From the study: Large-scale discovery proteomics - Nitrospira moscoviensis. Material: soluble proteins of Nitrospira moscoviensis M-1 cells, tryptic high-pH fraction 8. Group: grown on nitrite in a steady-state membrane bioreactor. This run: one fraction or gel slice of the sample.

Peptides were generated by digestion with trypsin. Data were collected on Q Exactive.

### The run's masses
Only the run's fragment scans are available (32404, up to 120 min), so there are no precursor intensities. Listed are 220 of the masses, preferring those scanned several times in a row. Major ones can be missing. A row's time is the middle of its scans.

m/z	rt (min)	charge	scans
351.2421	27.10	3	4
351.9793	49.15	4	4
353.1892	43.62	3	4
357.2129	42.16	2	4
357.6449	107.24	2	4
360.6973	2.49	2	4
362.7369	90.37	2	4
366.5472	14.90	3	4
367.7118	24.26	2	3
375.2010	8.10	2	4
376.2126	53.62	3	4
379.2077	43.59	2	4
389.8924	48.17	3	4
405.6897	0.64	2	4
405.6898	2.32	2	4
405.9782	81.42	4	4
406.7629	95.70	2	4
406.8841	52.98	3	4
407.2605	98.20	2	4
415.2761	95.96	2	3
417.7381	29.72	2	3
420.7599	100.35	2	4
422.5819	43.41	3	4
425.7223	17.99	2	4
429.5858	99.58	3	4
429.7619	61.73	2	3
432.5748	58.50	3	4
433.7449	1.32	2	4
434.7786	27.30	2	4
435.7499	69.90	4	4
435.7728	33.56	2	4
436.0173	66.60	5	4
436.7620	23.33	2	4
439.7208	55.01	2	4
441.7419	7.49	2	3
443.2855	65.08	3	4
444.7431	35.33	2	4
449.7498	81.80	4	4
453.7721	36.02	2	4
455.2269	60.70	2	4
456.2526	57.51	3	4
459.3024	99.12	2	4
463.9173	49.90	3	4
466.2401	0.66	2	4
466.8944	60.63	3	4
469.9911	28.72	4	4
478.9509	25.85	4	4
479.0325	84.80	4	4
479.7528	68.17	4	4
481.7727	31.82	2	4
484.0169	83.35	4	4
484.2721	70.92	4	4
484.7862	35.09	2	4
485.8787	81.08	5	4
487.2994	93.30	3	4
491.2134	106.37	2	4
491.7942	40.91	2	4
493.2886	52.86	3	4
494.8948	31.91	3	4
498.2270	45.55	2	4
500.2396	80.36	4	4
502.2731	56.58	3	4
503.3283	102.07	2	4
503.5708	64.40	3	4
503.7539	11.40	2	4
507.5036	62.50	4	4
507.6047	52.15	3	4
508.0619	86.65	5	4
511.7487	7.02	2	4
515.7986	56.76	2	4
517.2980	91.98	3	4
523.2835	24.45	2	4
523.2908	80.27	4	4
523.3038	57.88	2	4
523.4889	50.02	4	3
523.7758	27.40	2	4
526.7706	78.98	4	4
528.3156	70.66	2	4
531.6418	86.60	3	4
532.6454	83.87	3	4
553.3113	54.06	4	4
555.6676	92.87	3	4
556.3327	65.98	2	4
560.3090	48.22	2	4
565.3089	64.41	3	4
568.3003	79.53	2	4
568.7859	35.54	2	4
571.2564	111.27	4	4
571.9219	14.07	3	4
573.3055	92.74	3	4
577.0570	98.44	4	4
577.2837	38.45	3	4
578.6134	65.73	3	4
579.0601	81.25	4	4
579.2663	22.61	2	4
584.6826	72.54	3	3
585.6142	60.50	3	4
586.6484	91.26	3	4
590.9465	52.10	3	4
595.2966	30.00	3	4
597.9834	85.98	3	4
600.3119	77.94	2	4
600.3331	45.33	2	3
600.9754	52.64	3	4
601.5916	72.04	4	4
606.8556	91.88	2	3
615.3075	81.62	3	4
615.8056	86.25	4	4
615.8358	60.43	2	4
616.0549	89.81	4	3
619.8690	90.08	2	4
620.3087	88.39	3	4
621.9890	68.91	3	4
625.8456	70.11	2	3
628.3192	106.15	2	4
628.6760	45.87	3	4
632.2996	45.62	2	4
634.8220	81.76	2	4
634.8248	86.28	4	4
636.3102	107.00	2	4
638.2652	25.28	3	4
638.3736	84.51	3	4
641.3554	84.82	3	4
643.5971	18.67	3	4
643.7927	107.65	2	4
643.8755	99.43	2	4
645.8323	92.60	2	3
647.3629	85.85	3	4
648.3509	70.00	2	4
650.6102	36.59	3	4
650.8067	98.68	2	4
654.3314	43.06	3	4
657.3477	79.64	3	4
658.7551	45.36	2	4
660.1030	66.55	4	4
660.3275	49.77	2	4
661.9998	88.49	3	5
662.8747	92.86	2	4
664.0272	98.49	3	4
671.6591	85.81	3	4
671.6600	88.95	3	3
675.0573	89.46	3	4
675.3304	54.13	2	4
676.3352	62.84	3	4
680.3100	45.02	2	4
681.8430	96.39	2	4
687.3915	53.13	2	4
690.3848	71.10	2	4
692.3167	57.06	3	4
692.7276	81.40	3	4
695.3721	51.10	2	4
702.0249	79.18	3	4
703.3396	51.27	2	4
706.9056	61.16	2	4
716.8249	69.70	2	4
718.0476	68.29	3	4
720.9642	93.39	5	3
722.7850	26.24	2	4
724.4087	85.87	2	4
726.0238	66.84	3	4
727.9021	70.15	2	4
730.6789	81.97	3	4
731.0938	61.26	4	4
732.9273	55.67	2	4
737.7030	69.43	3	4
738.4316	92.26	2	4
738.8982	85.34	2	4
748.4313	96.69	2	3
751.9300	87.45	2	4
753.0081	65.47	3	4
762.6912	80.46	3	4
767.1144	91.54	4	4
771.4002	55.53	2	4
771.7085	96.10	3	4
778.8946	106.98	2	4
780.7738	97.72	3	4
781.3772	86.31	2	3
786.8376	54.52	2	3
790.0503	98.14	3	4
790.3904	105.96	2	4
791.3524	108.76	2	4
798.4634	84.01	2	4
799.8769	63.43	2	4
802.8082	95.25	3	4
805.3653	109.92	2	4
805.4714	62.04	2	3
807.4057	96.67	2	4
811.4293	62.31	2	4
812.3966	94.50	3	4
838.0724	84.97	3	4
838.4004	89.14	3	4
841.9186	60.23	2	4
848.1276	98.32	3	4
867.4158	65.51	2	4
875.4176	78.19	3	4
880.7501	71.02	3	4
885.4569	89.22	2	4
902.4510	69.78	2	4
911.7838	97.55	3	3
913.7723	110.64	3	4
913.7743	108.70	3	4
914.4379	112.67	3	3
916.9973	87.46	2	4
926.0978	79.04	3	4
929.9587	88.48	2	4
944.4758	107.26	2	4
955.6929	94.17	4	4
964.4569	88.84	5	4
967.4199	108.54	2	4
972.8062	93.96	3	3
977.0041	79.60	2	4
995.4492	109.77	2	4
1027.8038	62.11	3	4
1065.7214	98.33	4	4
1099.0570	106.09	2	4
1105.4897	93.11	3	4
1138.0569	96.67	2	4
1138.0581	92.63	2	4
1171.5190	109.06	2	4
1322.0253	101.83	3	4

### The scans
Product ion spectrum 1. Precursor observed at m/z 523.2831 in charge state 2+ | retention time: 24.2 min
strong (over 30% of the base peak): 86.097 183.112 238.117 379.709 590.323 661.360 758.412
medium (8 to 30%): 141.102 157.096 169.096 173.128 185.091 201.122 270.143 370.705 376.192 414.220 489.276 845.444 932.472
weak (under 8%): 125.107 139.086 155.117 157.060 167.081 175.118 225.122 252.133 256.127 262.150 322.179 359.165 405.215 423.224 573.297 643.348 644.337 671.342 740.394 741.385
Hits: {"LSSPATLNSR": "very high"}
Annotated peaks: 86.097 is imm L/I; 141.102 is int(PA-28); 157.096 is int(SP-28); 167.081 is int(SP-18); 169.096 is int(PA); 173.128 is a2; 175.118 is y1; 183.112 is b2-18; 185.091 is int(SP); 201.122 is b2; 238.117 is int(SPA-18); 256.127 is int(SPA); 262.150 is y2; 270.143 is b3-18; 322.179 is y6-18(2+); 359.165 is y3-17; 370.705 is y7-18(2+); 376.192 is y3; 379.709 is y7(2+); 414.220 is y8-18(2+); 423.224 is y8(2+); 489.276 is y4; 573.297 is y5-17; 590.323 is y5; 643.348 is y6-18; 644.337 is y6-17; 661.360 is y6; 740.394 is y7-18; 741.385 is y7-17; 758.412 is y7; 845.444 is y8; 932.472 is y9

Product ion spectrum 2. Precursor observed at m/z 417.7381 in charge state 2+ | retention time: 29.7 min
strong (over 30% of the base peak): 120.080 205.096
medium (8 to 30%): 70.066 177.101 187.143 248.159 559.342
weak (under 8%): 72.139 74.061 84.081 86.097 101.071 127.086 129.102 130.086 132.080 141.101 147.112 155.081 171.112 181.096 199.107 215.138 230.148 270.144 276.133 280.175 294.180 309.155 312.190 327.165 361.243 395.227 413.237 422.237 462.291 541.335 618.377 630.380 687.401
Hits: {"FGAPTITK": "very high"}
Annotated peaks: 70.066 is imm P; 74.061 is imm T; 84.081 is imm K-17; 86.097 is imm L/I; 120.080 is imm F; 129.102 is y1-18; 130.086 is y1-17; 147.112 is y1; 171.112 is int(PT-28); 177.101 is a2; 181.096 is int(PT-18); 187.143 is int(TI-28); 199.107 is int(PT); 205.096 is b2; 215.138 is int(TI); 230.148 is y2-18; 248.159 is y2; 270.144 is int(APT); 276.133 is b3; 280.175 is y5(2+); 294.180 is int(PTI-18); 312.190 is int(PTI); 327.165 is int(GAPT); 361.243 is y3; 413.237 is int(PTIT); 462.291 is y4; 541.335 is y5-18; 559.342 is y5; 630.380 is y6; 687.401 is y7

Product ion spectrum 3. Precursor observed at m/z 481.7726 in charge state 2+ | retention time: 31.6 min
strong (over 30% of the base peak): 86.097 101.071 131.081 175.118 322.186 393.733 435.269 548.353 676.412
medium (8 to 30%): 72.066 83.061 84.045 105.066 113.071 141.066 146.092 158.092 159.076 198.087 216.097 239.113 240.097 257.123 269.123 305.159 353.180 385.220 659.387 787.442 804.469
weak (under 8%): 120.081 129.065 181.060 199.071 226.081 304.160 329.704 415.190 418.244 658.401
Hits: {"ASQQIIFR": "very high"}
Annotated peaks: 84.045 is imm Q-17; 86.097 is imm L/I; 101.071 is imm Q; 120.081 is imm F; 131.081 is a2; 141.066 is b2-18; 158.092 is y1-17; 159.076 is b2; 175.118 is y1; 198.087 is int(SQ-18); 216.097 is int(SQ); 257.123 is int(QQ); 269.123 is b3-18; 305.159 is y2-17; 322.186 is y2; 415.190 is b4; 418.244 is y3-17; 435.269 is y3; 548.353 is y4; 659.387 is y5-17; 676.412 is y5; 787.442 is y6-17; 804.469 is y6

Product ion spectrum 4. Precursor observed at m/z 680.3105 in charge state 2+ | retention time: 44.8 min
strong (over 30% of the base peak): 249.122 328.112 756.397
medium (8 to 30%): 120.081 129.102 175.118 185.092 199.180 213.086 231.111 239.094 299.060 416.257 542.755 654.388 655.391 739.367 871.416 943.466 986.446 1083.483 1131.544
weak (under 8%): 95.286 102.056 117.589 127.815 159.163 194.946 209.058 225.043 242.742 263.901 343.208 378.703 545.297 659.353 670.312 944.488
Hits: {"EFPDDPNEQLR": "very high"}
Annotated peaks: 102.056 is a1; 120.081 is imm F; 175.118 is y1; 185.092 is int(PD-28); 213.086 is int(PD); 249.122 is a2; 328.112 is int(PDD); 378.703 is y6(2+); 416.257 is y3; 545.297 is y4; 659.353 is y5; 739.367 is y6-17; 756.397 is y6; 871.416 is y7; 986.446 is y8; 1083.483 is y9

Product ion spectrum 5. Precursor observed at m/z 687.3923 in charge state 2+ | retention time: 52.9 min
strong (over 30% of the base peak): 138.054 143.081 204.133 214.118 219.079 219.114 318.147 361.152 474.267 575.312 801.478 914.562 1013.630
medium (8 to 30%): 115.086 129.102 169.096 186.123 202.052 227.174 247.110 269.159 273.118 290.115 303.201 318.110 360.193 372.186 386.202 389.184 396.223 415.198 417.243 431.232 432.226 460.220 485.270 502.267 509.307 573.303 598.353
Hits: {"AAAM(+15.99)VLIITGNVGK": "very high"}
Annotated peaks: 115.086 is a2; 129.102 is y1-18; 143.081 is b2; 186.123 is a3; 204.133 is y2; 214.118 is b3; 219.079 is int(AM(+15.99)); 219.114 is int(M(+15.99)V-28); 227.174 is int(LI); 247.110 is int(M(+15.99)V); 273.118 is int(TGN); 290.115 is int(AAM(+15.99)); 303.201 is y3; 318.147 is int(AM(+15.99)V); 360.193 is int(M(+15.99)VL); 361.152 is b4; 372.186 is int(TGNV); 386.202 is int(ITGN); 389.184 is int(AAM(+15.99)V); 396.223 is b5-64; 417.243 is y4; 431.232 is int(AM(+15.99)VL); 432.226 is a5; 460.220 is b5; 474.267 is y5; 509.307 is b6-64; 573.303 is b6; 575.312 is y6; 801.478 is y8; 914.562 is y9; 1013.630 is y10

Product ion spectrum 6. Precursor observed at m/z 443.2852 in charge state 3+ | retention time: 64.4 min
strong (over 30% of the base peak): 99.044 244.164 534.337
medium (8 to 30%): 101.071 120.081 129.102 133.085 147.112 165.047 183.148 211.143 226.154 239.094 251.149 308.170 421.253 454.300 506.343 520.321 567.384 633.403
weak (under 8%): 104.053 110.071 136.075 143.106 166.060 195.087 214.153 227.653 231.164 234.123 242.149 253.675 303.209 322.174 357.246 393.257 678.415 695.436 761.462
Hits: {"IHGILVQLPLPK": "very high"}
Annotated peaks: 101.071 is imm Q; 110.071 is imm H; 129.102 is y1-18; 147.112 is y1; 183.148 is int(LP-28); 195.087 is int(HG); 211.143 is int(LP); 214.153 is int(QL-28); 226.154 is y2-18; 227.653 is y4(2+); 242.149 is int(QL); 244.164 is y2; 251.149 is b2; 308.170 is b3; 357.246 is y3; 393.257 is a4; 421.253 is b4; 454.300 is y4; 506.343 is a5; 534.337 is b5; 567.384 is y5; 633.403 is b6; 678.415 is y6-17; 695.436 is y6; 761.462 is b7

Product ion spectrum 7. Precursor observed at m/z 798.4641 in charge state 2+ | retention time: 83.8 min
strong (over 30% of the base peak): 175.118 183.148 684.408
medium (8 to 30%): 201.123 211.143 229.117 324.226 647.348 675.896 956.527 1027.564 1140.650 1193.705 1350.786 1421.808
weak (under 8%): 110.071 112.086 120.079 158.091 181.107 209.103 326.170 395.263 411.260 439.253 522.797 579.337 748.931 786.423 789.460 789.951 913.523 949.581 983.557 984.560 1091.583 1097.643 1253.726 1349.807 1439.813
Hits: {"VEPILAGLRPLFDR": "very high"}
Annotated peaks: 112.086 is imm R-17; 120.079 is imm F; 158.091 is y1-17; 175.118 is y1; 183.148 is int(PI-28); 201.123 is a2; 211.143 is int(PI); 229.117 is b2; 324.226 is int(PIL); 326.170 is b3; 395.263 is int(PILA); 411.260 is a4; 439.253 is b4; 522.797 is y9(2+); 579.337 is y10(2+); 647.348 is y5; 675.896 is y12-17(2+); 684.408 is y12(2+); 748.931 is y13(2+); 786.423 is y6-17; 789.460 is p-18(2+); 789.951 is p-17(2+); 949.581 is b9; 956.527 is y8-17; 1027.564 is y9-17; 1140.650 is y10-17; 1253.726 is y11-17; 1349.807 is y12-18; 1350.786 is y12-17; 1421.808 is b13

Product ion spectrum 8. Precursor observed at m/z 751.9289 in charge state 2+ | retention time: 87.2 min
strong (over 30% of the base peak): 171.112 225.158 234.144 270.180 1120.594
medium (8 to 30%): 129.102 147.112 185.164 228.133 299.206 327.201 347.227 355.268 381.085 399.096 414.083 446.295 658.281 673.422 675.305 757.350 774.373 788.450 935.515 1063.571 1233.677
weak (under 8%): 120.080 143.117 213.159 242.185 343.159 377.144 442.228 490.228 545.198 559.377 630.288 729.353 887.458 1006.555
Hits: {"LGVIGGAFDNLVLSK": "very high"}
Annotated peaks: 120.080 is imm F; 129.102 is y1-18; 143.117 is a2; 147.112 is y1; 171.112 is b2; 185.164 is int(VI-28); 213.159 is int(VI); 228.133 is int(NL); 234.144 is y2; 242.185 is a3; 270.180 is b3; 327.201 is int(NLV); 343.159 is int(DNL); 347.227 is y3; 377.144 is int(FDN); 442.228 is int(DNLV); 446.295 is y4; 490.228 is int(FDNL); 559.377 is y5; 673.422 is y6; 788.450 is y7; 935.515 is y8; 1006.555 is y9; 1063.571 is y10; 1120.594 is y11; 1233.677 is y12

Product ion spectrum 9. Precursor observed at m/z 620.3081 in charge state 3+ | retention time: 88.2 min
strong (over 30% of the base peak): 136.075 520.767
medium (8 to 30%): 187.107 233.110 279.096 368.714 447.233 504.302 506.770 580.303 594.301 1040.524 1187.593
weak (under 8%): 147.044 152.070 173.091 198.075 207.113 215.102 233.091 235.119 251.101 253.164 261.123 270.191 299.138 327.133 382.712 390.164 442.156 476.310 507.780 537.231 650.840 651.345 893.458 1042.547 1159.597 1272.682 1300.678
Hits: {"LRPHPYEFFLYYDV": "very high"}
Annotated peaks: 136.075 is imm Y; 215.102 is y2-18; 233.110 is y2; 235.119 is int(PH); 251.101 is int(YD-28); 253.164 is b2-17; 261.123 is int(PY); 270.191 is b2; 279.096 is int(YD); 299.138 is int(YY-28); 327.133 is int(YY); 382.712 is b6(2+); 390.164 is int(PYE); 442.156 is int(YYD); 447.233 is b7(2+); 476.310 is a4; 504.302 is b4; 520.767 is b8(2+); 537.231 is int(PYEF); 594.301 is b9(2+); 650.840 is b10(2+); 651.345 is b10(2+)+i; 893.458 is b7; 1040.524 is b8; 1159.597 is a9; 1187.593 is b9; 1272.682 is a10; 1300.678 is b10

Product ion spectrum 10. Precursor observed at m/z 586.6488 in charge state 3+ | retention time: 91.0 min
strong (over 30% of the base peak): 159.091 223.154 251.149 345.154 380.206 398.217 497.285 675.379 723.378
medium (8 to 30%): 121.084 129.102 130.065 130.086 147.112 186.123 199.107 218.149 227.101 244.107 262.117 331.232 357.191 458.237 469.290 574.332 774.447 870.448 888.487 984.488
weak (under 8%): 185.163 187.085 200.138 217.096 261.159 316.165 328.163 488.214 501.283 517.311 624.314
Hits: {"HIFVPEFNVTGWLAK": "very high"}
Annotated peaks: 129.102 is y1-18; 130.086 is y1-17; 147.112 is y1; 159.091 is imm W; 199.107 is int(PE-28); 200.138 is y2-18; 218.149 is y2; 223.154 is a2; 227.101 is int(PE); 244.107 is int(GW); 251.149 is b2; 261.159 is int(IF); 262.117 is int(FN); 331.232 is y3; 345.154 is int(TGW); 357.191 is int(GWL); 380.206 is b3-18; 398.217 is b3; 458.237 is int(TGWL); 469.290 is a4; 488.214 is int(PEFN); 497.285 is b4; 517.311 is y4; 574.332 is y5; 675.379 is y6; 723.378 is b6; 774.447 is y7; 870.448 is b7; 888.487 is y8; 984.488 is b8

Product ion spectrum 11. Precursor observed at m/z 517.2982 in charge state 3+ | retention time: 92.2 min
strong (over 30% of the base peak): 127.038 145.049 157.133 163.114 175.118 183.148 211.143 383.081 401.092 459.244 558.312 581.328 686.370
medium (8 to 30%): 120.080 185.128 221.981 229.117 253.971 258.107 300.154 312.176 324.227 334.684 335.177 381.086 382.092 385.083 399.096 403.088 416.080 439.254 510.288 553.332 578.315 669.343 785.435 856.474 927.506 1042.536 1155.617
Hits: {"ALPLLDAAVQVFHR": "very high"}
Annotated peaks: 120.080 is imm F; 157.133 is a2; 175.118 is y1; 183.148 is int(LP-28); 185.128 is b2; 211.143 is int(LP); 229.117 is int(LD); 258.107 is int(DAA); 300.154 is int(LDA); 312.176 is y2; 324.227 is int(LPL); 335.177 is y5-17(2+); 439.254 is int(PLLD); 459.244 is y3; 510.288 is int(PLLDA); 558.312 is y4; 578.315 is y10(2+); 581.328 is int(PLLDAA); 669.343 is y5-17; 686.370 is y5; 785.435 is y6; 856.474 is y7; 927.506 is y8; 1042.536 is y9; 1155.617 is y10

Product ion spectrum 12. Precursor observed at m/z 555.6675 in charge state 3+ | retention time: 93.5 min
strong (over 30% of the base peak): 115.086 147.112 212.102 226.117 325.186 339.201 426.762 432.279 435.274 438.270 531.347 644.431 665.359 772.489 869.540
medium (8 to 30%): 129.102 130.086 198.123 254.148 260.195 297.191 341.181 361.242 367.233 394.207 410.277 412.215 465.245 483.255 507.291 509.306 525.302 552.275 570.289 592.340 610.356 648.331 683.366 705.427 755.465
Hits: {"LPNISASIPQLVATIK": "very high"}
Annotated peaks: 129.102 is y1-18; 130.086 is y1-17; 147.112 is y1; 198.123 is int(PQ-28); 212.102 is int(PN); 226.117 is int(PQ); 260.195 is y2; 297.191 is a3; 325.186 is b3; 339.201 is int(IPQ); 361.242 is y3; 410.277 is a4; 412.215 is int(PNIS); 426.762 is y8-17(2+); 432.279 is y4; 435.274 is y8(2+); 438.270 is b4; 483.255 is int(PNISA); 507.291 is b5-18; 509.306 is int(PQLVA); 525.302 is b5; 531.347 is y5; 570.289 is int(PNISAS); 610.356 is int(PQLVAT); 644.431 is y6; 665.359 is b7-18; 683.366 is b7; 755.465 is y7-17; 772.489 is y7; 869.540 is y8

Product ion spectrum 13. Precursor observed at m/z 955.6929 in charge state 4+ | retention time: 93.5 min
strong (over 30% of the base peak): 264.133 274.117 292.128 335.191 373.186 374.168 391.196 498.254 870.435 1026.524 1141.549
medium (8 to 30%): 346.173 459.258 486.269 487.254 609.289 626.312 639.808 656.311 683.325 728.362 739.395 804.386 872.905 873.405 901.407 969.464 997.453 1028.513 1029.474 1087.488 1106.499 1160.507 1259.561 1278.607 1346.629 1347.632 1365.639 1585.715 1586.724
Hits: {"QYVIFGNHSLFGHFDWANTGYSHDGVMLQYSTK": "high"}
Annotated peaks: 264.133 is a2; 274.117 is b2-18; 292.128 is b2; 335.191 is y3; 373.186 is b3-18; 374.168 is b3-17; 391.196 is b3; 486.269 is b4-18; 487.254 is b4-17; 498.254 is y4; 609.289 is y5-17; 626.312 is y5; 639.808 is y11(2+); 683.325 is y12(2+); 739.395 is y6; 870.435 is y7; 872.905 is b15-18(2+); 873.405 is b15-17(2+); 1026.524 is y9; 1029.474 is y18(2+); 1141.549 is y10; 1160.507 is y20(2+); 1278.607 is y11; 1347.632 is y12-18; 1365.639 is y12; 1585.715 is y14; 1586.724 is y14+i

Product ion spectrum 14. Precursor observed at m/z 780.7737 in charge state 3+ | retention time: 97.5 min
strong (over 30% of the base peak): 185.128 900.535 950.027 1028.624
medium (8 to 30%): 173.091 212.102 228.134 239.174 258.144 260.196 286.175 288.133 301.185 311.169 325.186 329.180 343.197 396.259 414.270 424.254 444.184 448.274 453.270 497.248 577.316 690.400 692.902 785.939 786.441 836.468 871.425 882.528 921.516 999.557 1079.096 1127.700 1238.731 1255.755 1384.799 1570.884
Hits: {"LATGVGGLTWEQVKPLIESTLK": "very high"}
Annotated peaks: 173.091 is int(AT); 185.128 is b2; 228.134 is int(QV); 258.144 is int(TGV); 260.196 is y2; 286.175 is b3; 288.133 is int(TW); 325.186 is b4-18; 329.180 is int(ATGV); 343.197 is b4; 424.254 is b5-18; 444.184 is int(WEQ); 448.274 is y4; 453.270 is int(PLIE); 577.316 is y5; 690.400 is y6; 692.902 is y12(2+); 785.939 is y13(2+); 786.441 is y13(2+)+i; 836.468 is y14(2+); 882.528 is y8-18; 900.535 is y8; 921.516 is y16(2+); 950.027 is y17(2+); 999.557 is y18(2+); 1028.624 is y9; 1127.700 is y10; 1238.731 is y11-17; 1255.755 is y11; 1384.799 is y12; 1570.884 is y13

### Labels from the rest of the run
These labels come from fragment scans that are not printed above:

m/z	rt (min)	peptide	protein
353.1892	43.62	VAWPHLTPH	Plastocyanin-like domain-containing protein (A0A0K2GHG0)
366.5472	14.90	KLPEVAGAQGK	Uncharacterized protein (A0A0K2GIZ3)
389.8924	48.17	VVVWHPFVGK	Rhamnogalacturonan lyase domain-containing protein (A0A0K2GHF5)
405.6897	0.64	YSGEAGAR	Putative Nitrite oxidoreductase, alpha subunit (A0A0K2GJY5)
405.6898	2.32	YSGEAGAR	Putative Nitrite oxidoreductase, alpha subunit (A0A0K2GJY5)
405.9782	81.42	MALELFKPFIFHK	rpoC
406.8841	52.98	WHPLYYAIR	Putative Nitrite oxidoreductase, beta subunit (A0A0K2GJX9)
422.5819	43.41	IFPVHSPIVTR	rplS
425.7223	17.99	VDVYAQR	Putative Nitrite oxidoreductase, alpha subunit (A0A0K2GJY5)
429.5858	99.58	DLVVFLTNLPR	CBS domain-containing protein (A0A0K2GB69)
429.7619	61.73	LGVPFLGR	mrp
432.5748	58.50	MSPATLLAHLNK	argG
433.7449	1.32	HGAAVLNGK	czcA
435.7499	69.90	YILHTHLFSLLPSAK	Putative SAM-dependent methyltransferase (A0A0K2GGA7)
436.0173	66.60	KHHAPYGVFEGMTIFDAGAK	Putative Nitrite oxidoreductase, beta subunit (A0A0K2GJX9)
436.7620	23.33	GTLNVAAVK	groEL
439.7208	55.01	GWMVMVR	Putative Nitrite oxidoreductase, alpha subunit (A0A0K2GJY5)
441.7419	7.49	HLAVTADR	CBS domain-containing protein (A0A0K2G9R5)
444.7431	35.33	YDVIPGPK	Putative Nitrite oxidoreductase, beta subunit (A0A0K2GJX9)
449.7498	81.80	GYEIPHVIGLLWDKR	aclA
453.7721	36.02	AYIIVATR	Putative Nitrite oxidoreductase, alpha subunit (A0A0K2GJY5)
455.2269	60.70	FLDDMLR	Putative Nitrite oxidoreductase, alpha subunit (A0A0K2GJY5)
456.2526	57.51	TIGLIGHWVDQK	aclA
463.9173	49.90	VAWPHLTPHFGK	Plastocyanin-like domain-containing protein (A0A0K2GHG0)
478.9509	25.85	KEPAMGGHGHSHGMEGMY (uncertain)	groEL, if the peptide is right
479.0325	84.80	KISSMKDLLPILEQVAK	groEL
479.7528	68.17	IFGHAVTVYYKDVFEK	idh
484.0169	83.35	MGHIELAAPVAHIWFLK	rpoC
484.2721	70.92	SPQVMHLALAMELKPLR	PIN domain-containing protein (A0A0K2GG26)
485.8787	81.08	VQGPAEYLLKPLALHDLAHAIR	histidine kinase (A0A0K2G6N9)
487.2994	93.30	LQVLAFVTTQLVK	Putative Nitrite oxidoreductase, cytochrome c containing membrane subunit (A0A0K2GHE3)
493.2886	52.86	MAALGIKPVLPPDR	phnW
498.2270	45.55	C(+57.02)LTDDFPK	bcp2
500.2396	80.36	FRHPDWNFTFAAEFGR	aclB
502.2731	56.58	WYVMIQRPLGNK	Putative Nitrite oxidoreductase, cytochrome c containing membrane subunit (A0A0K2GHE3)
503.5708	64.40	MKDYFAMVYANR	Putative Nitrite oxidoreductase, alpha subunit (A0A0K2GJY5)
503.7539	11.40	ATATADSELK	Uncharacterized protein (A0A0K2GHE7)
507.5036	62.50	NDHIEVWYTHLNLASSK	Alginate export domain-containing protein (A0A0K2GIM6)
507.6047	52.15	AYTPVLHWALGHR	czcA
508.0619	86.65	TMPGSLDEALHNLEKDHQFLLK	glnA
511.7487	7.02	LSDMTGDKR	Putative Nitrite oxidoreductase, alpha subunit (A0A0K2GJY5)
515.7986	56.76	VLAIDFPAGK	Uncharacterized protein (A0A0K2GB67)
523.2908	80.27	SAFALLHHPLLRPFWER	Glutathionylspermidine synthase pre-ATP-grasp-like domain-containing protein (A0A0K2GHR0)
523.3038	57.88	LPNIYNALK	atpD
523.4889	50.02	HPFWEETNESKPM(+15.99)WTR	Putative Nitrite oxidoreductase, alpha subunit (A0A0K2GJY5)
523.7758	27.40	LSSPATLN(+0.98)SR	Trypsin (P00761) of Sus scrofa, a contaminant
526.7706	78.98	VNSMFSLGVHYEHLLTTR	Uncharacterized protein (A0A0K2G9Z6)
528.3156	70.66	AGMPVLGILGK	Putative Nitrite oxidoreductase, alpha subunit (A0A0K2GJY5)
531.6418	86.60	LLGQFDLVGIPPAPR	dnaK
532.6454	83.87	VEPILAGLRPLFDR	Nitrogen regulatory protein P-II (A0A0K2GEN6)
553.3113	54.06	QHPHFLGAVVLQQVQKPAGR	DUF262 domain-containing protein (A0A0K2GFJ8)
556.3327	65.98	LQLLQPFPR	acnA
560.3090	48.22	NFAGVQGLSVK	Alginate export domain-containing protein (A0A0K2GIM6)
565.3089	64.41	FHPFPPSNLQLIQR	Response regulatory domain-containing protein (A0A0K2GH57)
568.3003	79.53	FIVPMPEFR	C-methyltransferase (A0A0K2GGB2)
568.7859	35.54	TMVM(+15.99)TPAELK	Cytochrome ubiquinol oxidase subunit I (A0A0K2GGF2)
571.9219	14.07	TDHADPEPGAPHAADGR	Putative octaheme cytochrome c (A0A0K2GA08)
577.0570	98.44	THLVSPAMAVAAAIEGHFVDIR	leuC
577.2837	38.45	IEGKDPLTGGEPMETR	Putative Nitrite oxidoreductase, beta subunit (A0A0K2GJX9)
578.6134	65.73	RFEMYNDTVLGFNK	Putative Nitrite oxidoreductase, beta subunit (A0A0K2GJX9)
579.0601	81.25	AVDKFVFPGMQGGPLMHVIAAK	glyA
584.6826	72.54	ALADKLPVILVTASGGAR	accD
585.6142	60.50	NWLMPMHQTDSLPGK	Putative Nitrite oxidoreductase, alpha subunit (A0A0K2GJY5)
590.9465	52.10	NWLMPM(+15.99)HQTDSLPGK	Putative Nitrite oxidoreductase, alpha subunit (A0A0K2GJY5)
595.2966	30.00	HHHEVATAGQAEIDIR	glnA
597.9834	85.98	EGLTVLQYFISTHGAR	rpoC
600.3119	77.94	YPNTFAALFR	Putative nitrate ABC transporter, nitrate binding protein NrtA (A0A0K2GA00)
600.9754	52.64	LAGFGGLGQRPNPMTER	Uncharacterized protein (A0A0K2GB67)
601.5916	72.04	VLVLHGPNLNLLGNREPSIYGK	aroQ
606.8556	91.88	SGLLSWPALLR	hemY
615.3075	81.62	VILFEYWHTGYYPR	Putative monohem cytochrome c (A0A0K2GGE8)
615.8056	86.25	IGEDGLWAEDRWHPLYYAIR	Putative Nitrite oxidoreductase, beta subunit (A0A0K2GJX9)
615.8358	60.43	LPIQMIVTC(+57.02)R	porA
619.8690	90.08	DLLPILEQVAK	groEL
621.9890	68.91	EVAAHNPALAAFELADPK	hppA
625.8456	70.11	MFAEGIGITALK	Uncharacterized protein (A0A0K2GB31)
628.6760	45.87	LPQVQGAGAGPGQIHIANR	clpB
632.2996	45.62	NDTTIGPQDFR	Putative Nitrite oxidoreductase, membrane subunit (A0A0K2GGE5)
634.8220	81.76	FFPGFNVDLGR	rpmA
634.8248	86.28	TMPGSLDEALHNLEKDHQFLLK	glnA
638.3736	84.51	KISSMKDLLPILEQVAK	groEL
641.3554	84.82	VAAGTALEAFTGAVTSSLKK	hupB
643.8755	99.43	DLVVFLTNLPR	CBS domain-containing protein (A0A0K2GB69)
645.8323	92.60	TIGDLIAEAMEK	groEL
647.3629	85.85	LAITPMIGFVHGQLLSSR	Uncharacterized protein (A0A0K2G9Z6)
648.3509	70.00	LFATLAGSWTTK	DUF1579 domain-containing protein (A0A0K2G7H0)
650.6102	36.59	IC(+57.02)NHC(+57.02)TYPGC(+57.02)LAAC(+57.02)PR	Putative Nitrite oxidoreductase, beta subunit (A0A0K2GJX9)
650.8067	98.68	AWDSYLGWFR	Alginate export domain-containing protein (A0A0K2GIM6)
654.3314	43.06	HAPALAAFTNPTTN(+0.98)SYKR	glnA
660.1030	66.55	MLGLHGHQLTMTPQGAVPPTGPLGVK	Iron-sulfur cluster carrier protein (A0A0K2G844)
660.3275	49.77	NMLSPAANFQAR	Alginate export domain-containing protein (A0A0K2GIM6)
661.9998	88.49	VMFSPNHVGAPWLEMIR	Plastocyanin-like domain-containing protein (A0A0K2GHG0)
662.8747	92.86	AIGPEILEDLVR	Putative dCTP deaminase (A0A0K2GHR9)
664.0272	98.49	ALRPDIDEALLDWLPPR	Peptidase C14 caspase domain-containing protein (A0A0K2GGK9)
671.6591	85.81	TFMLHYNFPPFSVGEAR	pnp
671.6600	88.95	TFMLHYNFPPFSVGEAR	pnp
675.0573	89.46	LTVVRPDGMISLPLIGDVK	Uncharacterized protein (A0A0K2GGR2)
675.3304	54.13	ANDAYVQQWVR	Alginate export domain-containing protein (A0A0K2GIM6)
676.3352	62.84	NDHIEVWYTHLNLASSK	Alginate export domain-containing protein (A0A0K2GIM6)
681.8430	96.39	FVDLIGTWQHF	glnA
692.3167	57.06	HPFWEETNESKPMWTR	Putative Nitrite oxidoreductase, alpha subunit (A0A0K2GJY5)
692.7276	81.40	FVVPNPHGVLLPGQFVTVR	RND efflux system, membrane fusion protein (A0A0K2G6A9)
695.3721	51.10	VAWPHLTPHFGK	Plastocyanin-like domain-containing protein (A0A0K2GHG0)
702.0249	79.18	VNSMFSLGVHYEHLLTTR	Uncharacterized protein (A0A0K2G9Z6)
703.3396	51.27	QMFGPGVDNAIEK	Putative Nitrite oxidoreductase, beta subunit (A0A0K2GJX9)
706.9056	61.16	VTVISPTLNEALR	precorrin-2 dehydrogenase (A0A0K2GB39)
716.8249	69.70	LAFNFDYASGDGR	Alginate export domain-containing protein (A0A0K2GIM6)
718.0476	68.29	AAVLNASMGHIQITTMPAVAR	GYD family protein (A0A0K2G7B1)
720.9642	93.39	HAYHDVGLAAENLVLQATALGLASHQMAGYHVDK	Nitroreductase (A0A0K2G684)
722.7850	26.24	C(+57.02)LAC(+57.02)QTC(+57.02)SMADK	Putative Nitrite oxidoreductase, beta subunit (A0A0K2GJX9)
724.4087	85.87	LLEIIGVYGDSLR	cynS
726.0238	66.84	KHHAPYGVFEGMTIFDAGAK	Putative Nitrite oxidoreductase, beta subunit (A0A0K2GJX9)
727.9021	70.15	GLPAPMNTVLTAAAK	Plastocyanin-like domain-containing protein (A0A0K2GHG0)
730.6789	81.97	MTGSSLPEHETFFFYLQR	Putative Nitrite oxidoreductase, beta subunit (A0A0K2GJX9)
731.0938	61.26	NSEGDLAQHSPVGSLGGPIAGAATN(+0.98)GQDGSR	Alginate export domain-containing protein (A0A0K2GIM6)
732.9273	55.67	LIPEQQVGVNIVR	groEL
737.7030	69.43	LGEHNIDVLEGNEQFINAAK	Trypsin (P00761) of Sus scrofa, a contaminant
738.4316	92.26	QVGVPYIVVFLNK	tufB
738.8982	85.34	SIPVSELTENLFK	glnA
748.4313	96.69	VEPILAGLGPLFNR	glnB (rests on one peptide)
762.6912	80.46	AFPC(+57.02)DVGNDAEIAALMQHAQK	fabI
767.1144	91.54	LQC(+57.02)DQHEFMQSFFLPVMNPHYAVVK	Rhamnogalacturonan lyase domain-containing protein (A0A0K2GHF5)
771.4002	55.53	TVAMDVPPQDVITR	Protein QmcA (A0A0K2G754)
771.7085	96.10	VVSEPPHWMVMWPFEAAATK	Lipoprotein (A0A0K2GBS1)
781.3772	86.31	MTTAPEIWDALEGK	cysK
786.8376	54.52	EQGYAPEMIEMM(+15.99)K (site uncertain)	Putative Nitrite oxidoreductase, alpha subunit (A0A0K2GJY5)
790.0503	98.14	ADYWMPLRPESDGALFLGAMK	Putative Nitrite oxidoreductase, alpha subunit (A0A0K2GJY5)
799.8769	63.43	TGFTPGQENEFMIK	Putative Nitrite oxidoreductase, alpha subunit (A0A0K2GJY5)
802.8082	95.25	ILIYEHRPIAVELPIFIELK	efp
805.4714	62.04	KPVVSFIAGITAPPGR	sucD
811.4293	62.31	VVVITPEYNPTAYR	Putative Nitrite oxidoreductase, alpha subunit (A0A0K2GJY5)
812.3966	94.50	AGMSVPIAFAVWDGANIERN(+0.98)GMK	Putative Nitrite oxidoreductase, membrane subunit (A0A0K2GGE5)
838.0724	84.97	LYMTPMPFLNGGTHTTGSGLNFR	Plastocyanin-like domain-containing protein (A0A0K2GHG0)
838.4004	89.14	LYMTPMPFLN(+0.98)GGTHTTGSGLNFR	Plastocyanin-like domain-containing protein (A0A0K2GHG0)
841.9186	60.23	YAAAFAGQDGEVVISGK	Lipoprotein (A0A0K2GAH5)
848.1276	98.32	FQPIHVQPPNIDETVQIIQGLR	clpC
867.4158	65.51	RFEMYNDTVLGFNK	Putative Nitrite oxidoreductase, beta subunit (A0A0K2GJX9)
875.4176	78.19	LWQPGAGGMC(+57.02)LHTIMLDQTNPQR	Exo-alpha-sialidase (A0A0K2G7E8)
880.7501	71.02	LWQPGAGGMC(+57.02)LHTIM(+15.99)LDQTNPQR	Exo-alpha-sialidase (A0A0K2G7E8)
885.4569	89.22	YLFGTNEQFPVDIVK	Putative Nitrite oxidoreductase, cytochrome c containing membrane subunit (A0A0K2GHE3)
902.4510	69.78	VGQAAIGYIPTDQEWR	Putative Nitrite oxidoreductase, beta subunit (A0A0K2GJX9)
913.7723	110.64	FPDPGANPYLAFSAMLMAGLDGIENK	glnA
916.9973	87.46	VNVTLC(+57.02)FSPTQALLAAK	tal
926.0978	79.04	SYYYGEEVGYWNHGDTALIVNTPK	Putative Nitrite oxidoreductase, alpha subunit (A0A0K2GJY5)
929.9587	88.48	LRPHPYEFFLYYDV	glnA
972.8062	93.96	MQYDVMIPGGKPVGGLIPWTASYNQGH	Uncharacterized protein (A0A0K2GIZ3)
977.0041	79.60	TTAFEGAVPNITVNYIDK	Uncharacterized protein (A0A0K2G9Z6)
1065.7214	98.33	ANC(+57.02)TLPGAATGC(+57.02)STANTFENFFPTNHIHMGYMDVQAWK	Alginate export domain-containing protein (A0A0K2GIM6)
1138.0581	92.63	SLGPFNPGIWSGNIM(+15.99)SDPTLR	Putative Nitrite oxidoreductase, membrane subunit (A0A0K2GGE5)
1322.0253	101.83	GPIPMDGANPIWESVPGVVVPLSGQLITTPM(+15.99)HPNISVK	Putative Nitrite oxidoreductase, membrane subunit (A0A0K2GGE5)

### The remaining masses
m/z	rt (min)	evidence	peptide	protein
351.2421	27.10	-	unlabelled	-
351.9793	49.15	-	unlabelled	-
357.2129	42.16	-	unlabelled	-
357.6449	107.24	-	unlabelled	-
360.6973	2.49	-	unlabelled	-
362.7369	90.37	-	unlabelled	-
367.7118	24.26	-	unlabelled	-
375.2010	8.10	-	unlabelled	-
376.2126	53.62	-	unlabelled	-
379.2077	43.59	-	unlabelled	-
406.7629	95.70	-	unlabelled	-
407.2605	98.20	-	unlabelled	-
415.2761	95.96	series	likely an ethoxylated polymer, in a series with steps of C2H4O	-
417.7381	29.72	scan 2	FGAPTITK	groEL
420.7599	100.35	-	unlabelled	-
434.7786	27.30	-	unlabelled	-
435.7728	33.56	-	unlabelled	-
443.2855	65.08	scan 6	IHGILVQLPLPK	folD
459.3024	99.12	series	likely an ethoxylated polymer, in a series with steps of C2H4O	-
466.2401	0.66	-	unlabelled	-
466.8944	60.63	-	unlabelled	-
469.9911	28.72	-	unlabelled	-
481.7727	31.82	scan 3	ASQQIIFR	Putative Nitrite oxidoreductase, beta subunit (A0A0K2GJX9)
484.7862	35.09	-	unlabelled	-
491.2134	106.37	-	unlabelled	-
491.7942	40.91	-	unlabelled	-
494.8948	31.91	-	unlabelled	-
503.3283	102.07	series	likely an ethoxylated polymer, in a series with steps of C2H4O	-
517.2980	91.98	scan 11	ALPLLDAAVQVFHR	Uncharacterized protein (A0A0K2GDA6)
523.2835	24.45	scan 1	LSSPATLNSR	Trypsin (P00761) of Sus scrofa, a contaminant
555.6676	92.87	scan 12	LPNISASIPQLVATIK	idh
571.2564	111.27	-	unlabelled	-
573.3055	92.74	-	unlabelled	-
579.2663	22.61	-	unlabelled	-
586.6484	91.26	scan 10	HIFVPEFNVTGWLAK	porA
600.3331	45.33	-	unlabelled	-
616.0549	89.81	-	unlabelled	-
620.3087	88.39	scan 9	LRPHPYEFFLYYDV	glnA
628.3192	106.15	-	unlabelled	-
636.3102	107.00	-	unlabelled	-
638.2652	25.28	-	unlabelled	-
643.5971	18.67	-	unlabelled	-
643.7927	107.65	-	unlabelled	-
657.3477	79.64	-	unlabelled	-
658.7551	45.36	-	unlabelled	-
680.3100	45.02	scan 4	EFPDDPNEQLR	ppdK
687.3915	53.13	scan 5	AAAM(+15.99)VLIITGNVGK	Putative Nitrite oxidoreductase, alpha subunit (A0A0K2GJY5)
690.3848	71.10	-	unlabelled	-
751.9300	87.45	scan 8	LGVIGGAFDNLVLSK	aclA
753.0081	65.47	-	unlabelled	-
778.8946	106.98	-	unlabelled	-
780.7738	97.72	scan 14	LATGVGGLTWEQVKPLIESTLK	Appr-1-p processing enzyme family protein (A0A0K2G7B8)
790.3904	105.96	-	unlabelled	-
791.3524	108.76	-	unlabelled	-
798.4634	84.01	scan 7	VEPILAGLRPLFDR	Nitrogen regulatory protein P-II (A0A0K2GEN6)
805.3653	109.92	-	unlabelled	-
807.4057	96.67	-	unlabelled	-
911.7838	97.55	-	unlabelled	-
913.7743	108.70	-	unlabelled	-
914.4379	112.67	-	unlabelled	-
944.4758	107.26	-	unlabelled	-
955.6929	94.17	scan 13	QYVIFGNHSLFGHFDWANTGYSHDGVMLQYSTK	Alginate export domain-containing protein (A0A0K2GIM6)
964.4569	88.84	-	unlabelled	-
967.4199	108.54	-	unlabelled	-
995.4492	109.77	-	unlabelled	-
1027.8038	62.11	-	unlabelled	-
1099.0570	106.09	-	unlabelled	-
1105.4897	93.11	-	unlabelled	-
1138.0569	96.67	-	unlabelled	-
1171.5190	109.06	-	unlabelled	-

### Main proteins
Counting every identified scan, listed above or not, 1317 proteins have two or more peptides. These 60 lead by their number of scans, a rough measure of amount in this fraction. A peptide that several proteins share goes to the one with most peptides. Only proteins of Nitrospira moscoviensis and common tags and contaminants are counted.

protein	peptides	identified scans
Putative Nitrite oxidoreductase, alpha subunit (NITMOv2_4538, A0A0K2GJY5)	107	630
Putative Nitrite oxidoreductase, beta subunit (NITMOv2_4533, A0A0K2GJX9)	41	248
Plastocyanin-like domain-containing protein (NITMOv2_3660, A0A0K2GHG0)	78	240
Alginate export domain-containing protein (NITMOv2_4425, A0A0K2GIM6)	34	209
Glutamine synthetase (glnA, A0A0K2G9R8)	50	198
Chaperonin GroEL (groEL, A0A0K2G9S5)	54	191
Putative Nitrite oxidoreductase, cytochrome c containing membrane subunit (NITMOv2_3640, A0A0K2GHE3)	44	133
DNA-directed RNA polymerase subunit beta' (rpoC, A0A0K2G9J9)	67	127
Putative Nitrite oxidoreductase, membrane subunit (NITMOv2_3624, A0A0K2GGE5)	25	96
Isocitrate dehydrogenase [NADP] (idh, A0A0K2G8E9)	41	93
DNA-directed RNA polymerase subunit beta (rpoB, A0A0K2GAJ6)	54	83
Pyruvate, phosphate dikinase (ppdK, A0A0K2GF53)	47	82
Elongation factor Tu (tufB, A0A0K2G9S8)	28	77
Negative regulator of genetic competence ClpC/MecB (clpC, A0A0K2GD33)	40	71
ATP citrate lyase, alpha subunit (aclA, A0A0K2G940)	29	67
Putative Vitamin B12 transporter BtuB (NITMOv2_1830, A0A0K2GBC1)	31	66
Chaperone protein DnaK (dnaK, A0A0K2GDF1)	27	65
Uncharacterized protein (NITMOv2_1266, A0A0K2G9Z6)	15	65
Polyribonucleotide nucleotidyltransferase (pnp, A0A0K2GJQ2)	31	62
Cation efflux system protein CzcA (czcA, A0A0K2GDU9)	34	61
ABC transporter, ATP-binding protein NrtD (NITMOv2_1273, A0A0K2G9Q5)	20	59
Aconitate hydratase A (acnA, A0A0K2G845)	31	58
Chaperone protein ClpB (clpB, A0A0K2GCG7)	35	53
Keratin, type II cytoskeletal 1 (KRT1, P04264, Homo sapiens), a common contaminant	32	52
Rhamnogalacturonan lyase domain-containing protein (NITMOv2_3655, A0A0K2GHF5)	20	51
Bifunctional uridylyltransferase/uridylyl-removing enzyme (glnD, A0A0K2GAR8)	31	50
ATP synthase subunit beta (atpD, A0A0K2G7Z8)	21	49
Uncharacterized protein (NITMOv2_4475, A0A0K2GIZ3)	14	48
Chlorite dismutase (cld2, A0A0K2GDB5)	18	47
DUF262 domain-containing protein (NITMOv2_3340, A0A0K2GFJ8)	31	46
Pyruvate:ferredoxin oxidoreductase alpha subunit (porA, A0A0K2G8Q9)	17	46
Cyanate hydratase (cynS, A0A0K2GAS4)	16	46
Putative monohem cytochrome c (NITMOv2_3641, A0A0K2GGE8)	12	46
DNA gyrase subunit A (gyrA, A0A0K2G694)	30	44
2-oxoacid:ferredoxin oxidoreductase, beta subunit (forB, A0A0K2G8D4)	16	44
Multidrug efflux system protein (NITMOv2_0025, A0A0K2G6J6)	25	40
Putative Universal stress protein UspA (NITMOv2_3819, A0A0K2GH77)	14	40
RNA polymerase sigma factor SigA (rpoD, A0A0K2G9K6)	26	39
histidine kinase (NITMOv2_0173, A0A0K2G6N9)	24	39
DNA-directed RNA polymerase subunit alpha (rpoA, A0A0K2G9L2)	24	39
NmrA-like family domain-containing protein 1 (NMRAL, A0A0K2GHQ7)	19	39
DUF3386 family protein (NITMOv2_2388, A0A0K2GCX5)	19	39
DNA gyrase subunit B (gyrB, A0A0K2G792)	18	39
Glutamate synthase [NADPH] large chain (gltB, A0A0K2GHL8)	22	38
Small ribosomal subunit protein uS2 (rpsB, A0A0K2GB56)	16	38
histidine kinase (NITMOv2_2703, A0A0K2GE31)	35	37
Acetolactate synthase (ilvI, A0A0K2G8J7)	23	36
Keratin, type I cytoskeletal 10 (KRT10, P13645, Homo sapiens), a common contaminant	22	36
Serine-glyoxylate transaminase (sgaA, A0A0K2GGS4)	19	36
Peroxiredoxin (bcp3, A0A0K2GCR5)	18	36
Ribonuclease G (rng, A0A0K2G8M1)	24	35
Lon protease (lon, A0A0K2GGH6)	22	35
Cysteine desulfurase IscS (iscS, A0A0K2GIC1)	22	35
Glutathionylspermidine synthase pre-ATP-grasp-like domain-containing protein (NITMOv2_4077, A0A0K2GHR0)	19	35
Dihydrolipoyl dehydrogenase (lpd, A0A0K2GBB3)	19	35
Pyruvate:ferredoxin oxidoreductase alpha subunit (forA, A0A0K2G835)	15	35
Putative dCTP deaminase (NITMOv2_3786, A0A0K2GHR9)	19	34
Enoyl-[acyl-carrier-protein] reductase [NADH] (fabI, A0A0K2G6S1)	15	34
Pyruvate:ferredoxin oxidoreductase delta subunit (PorD) (porD, A0A0K2G8I3)	11	34
DUF1579 domain-containing protein (NITMOv2_0449, A0A0K2G7H0)	10	34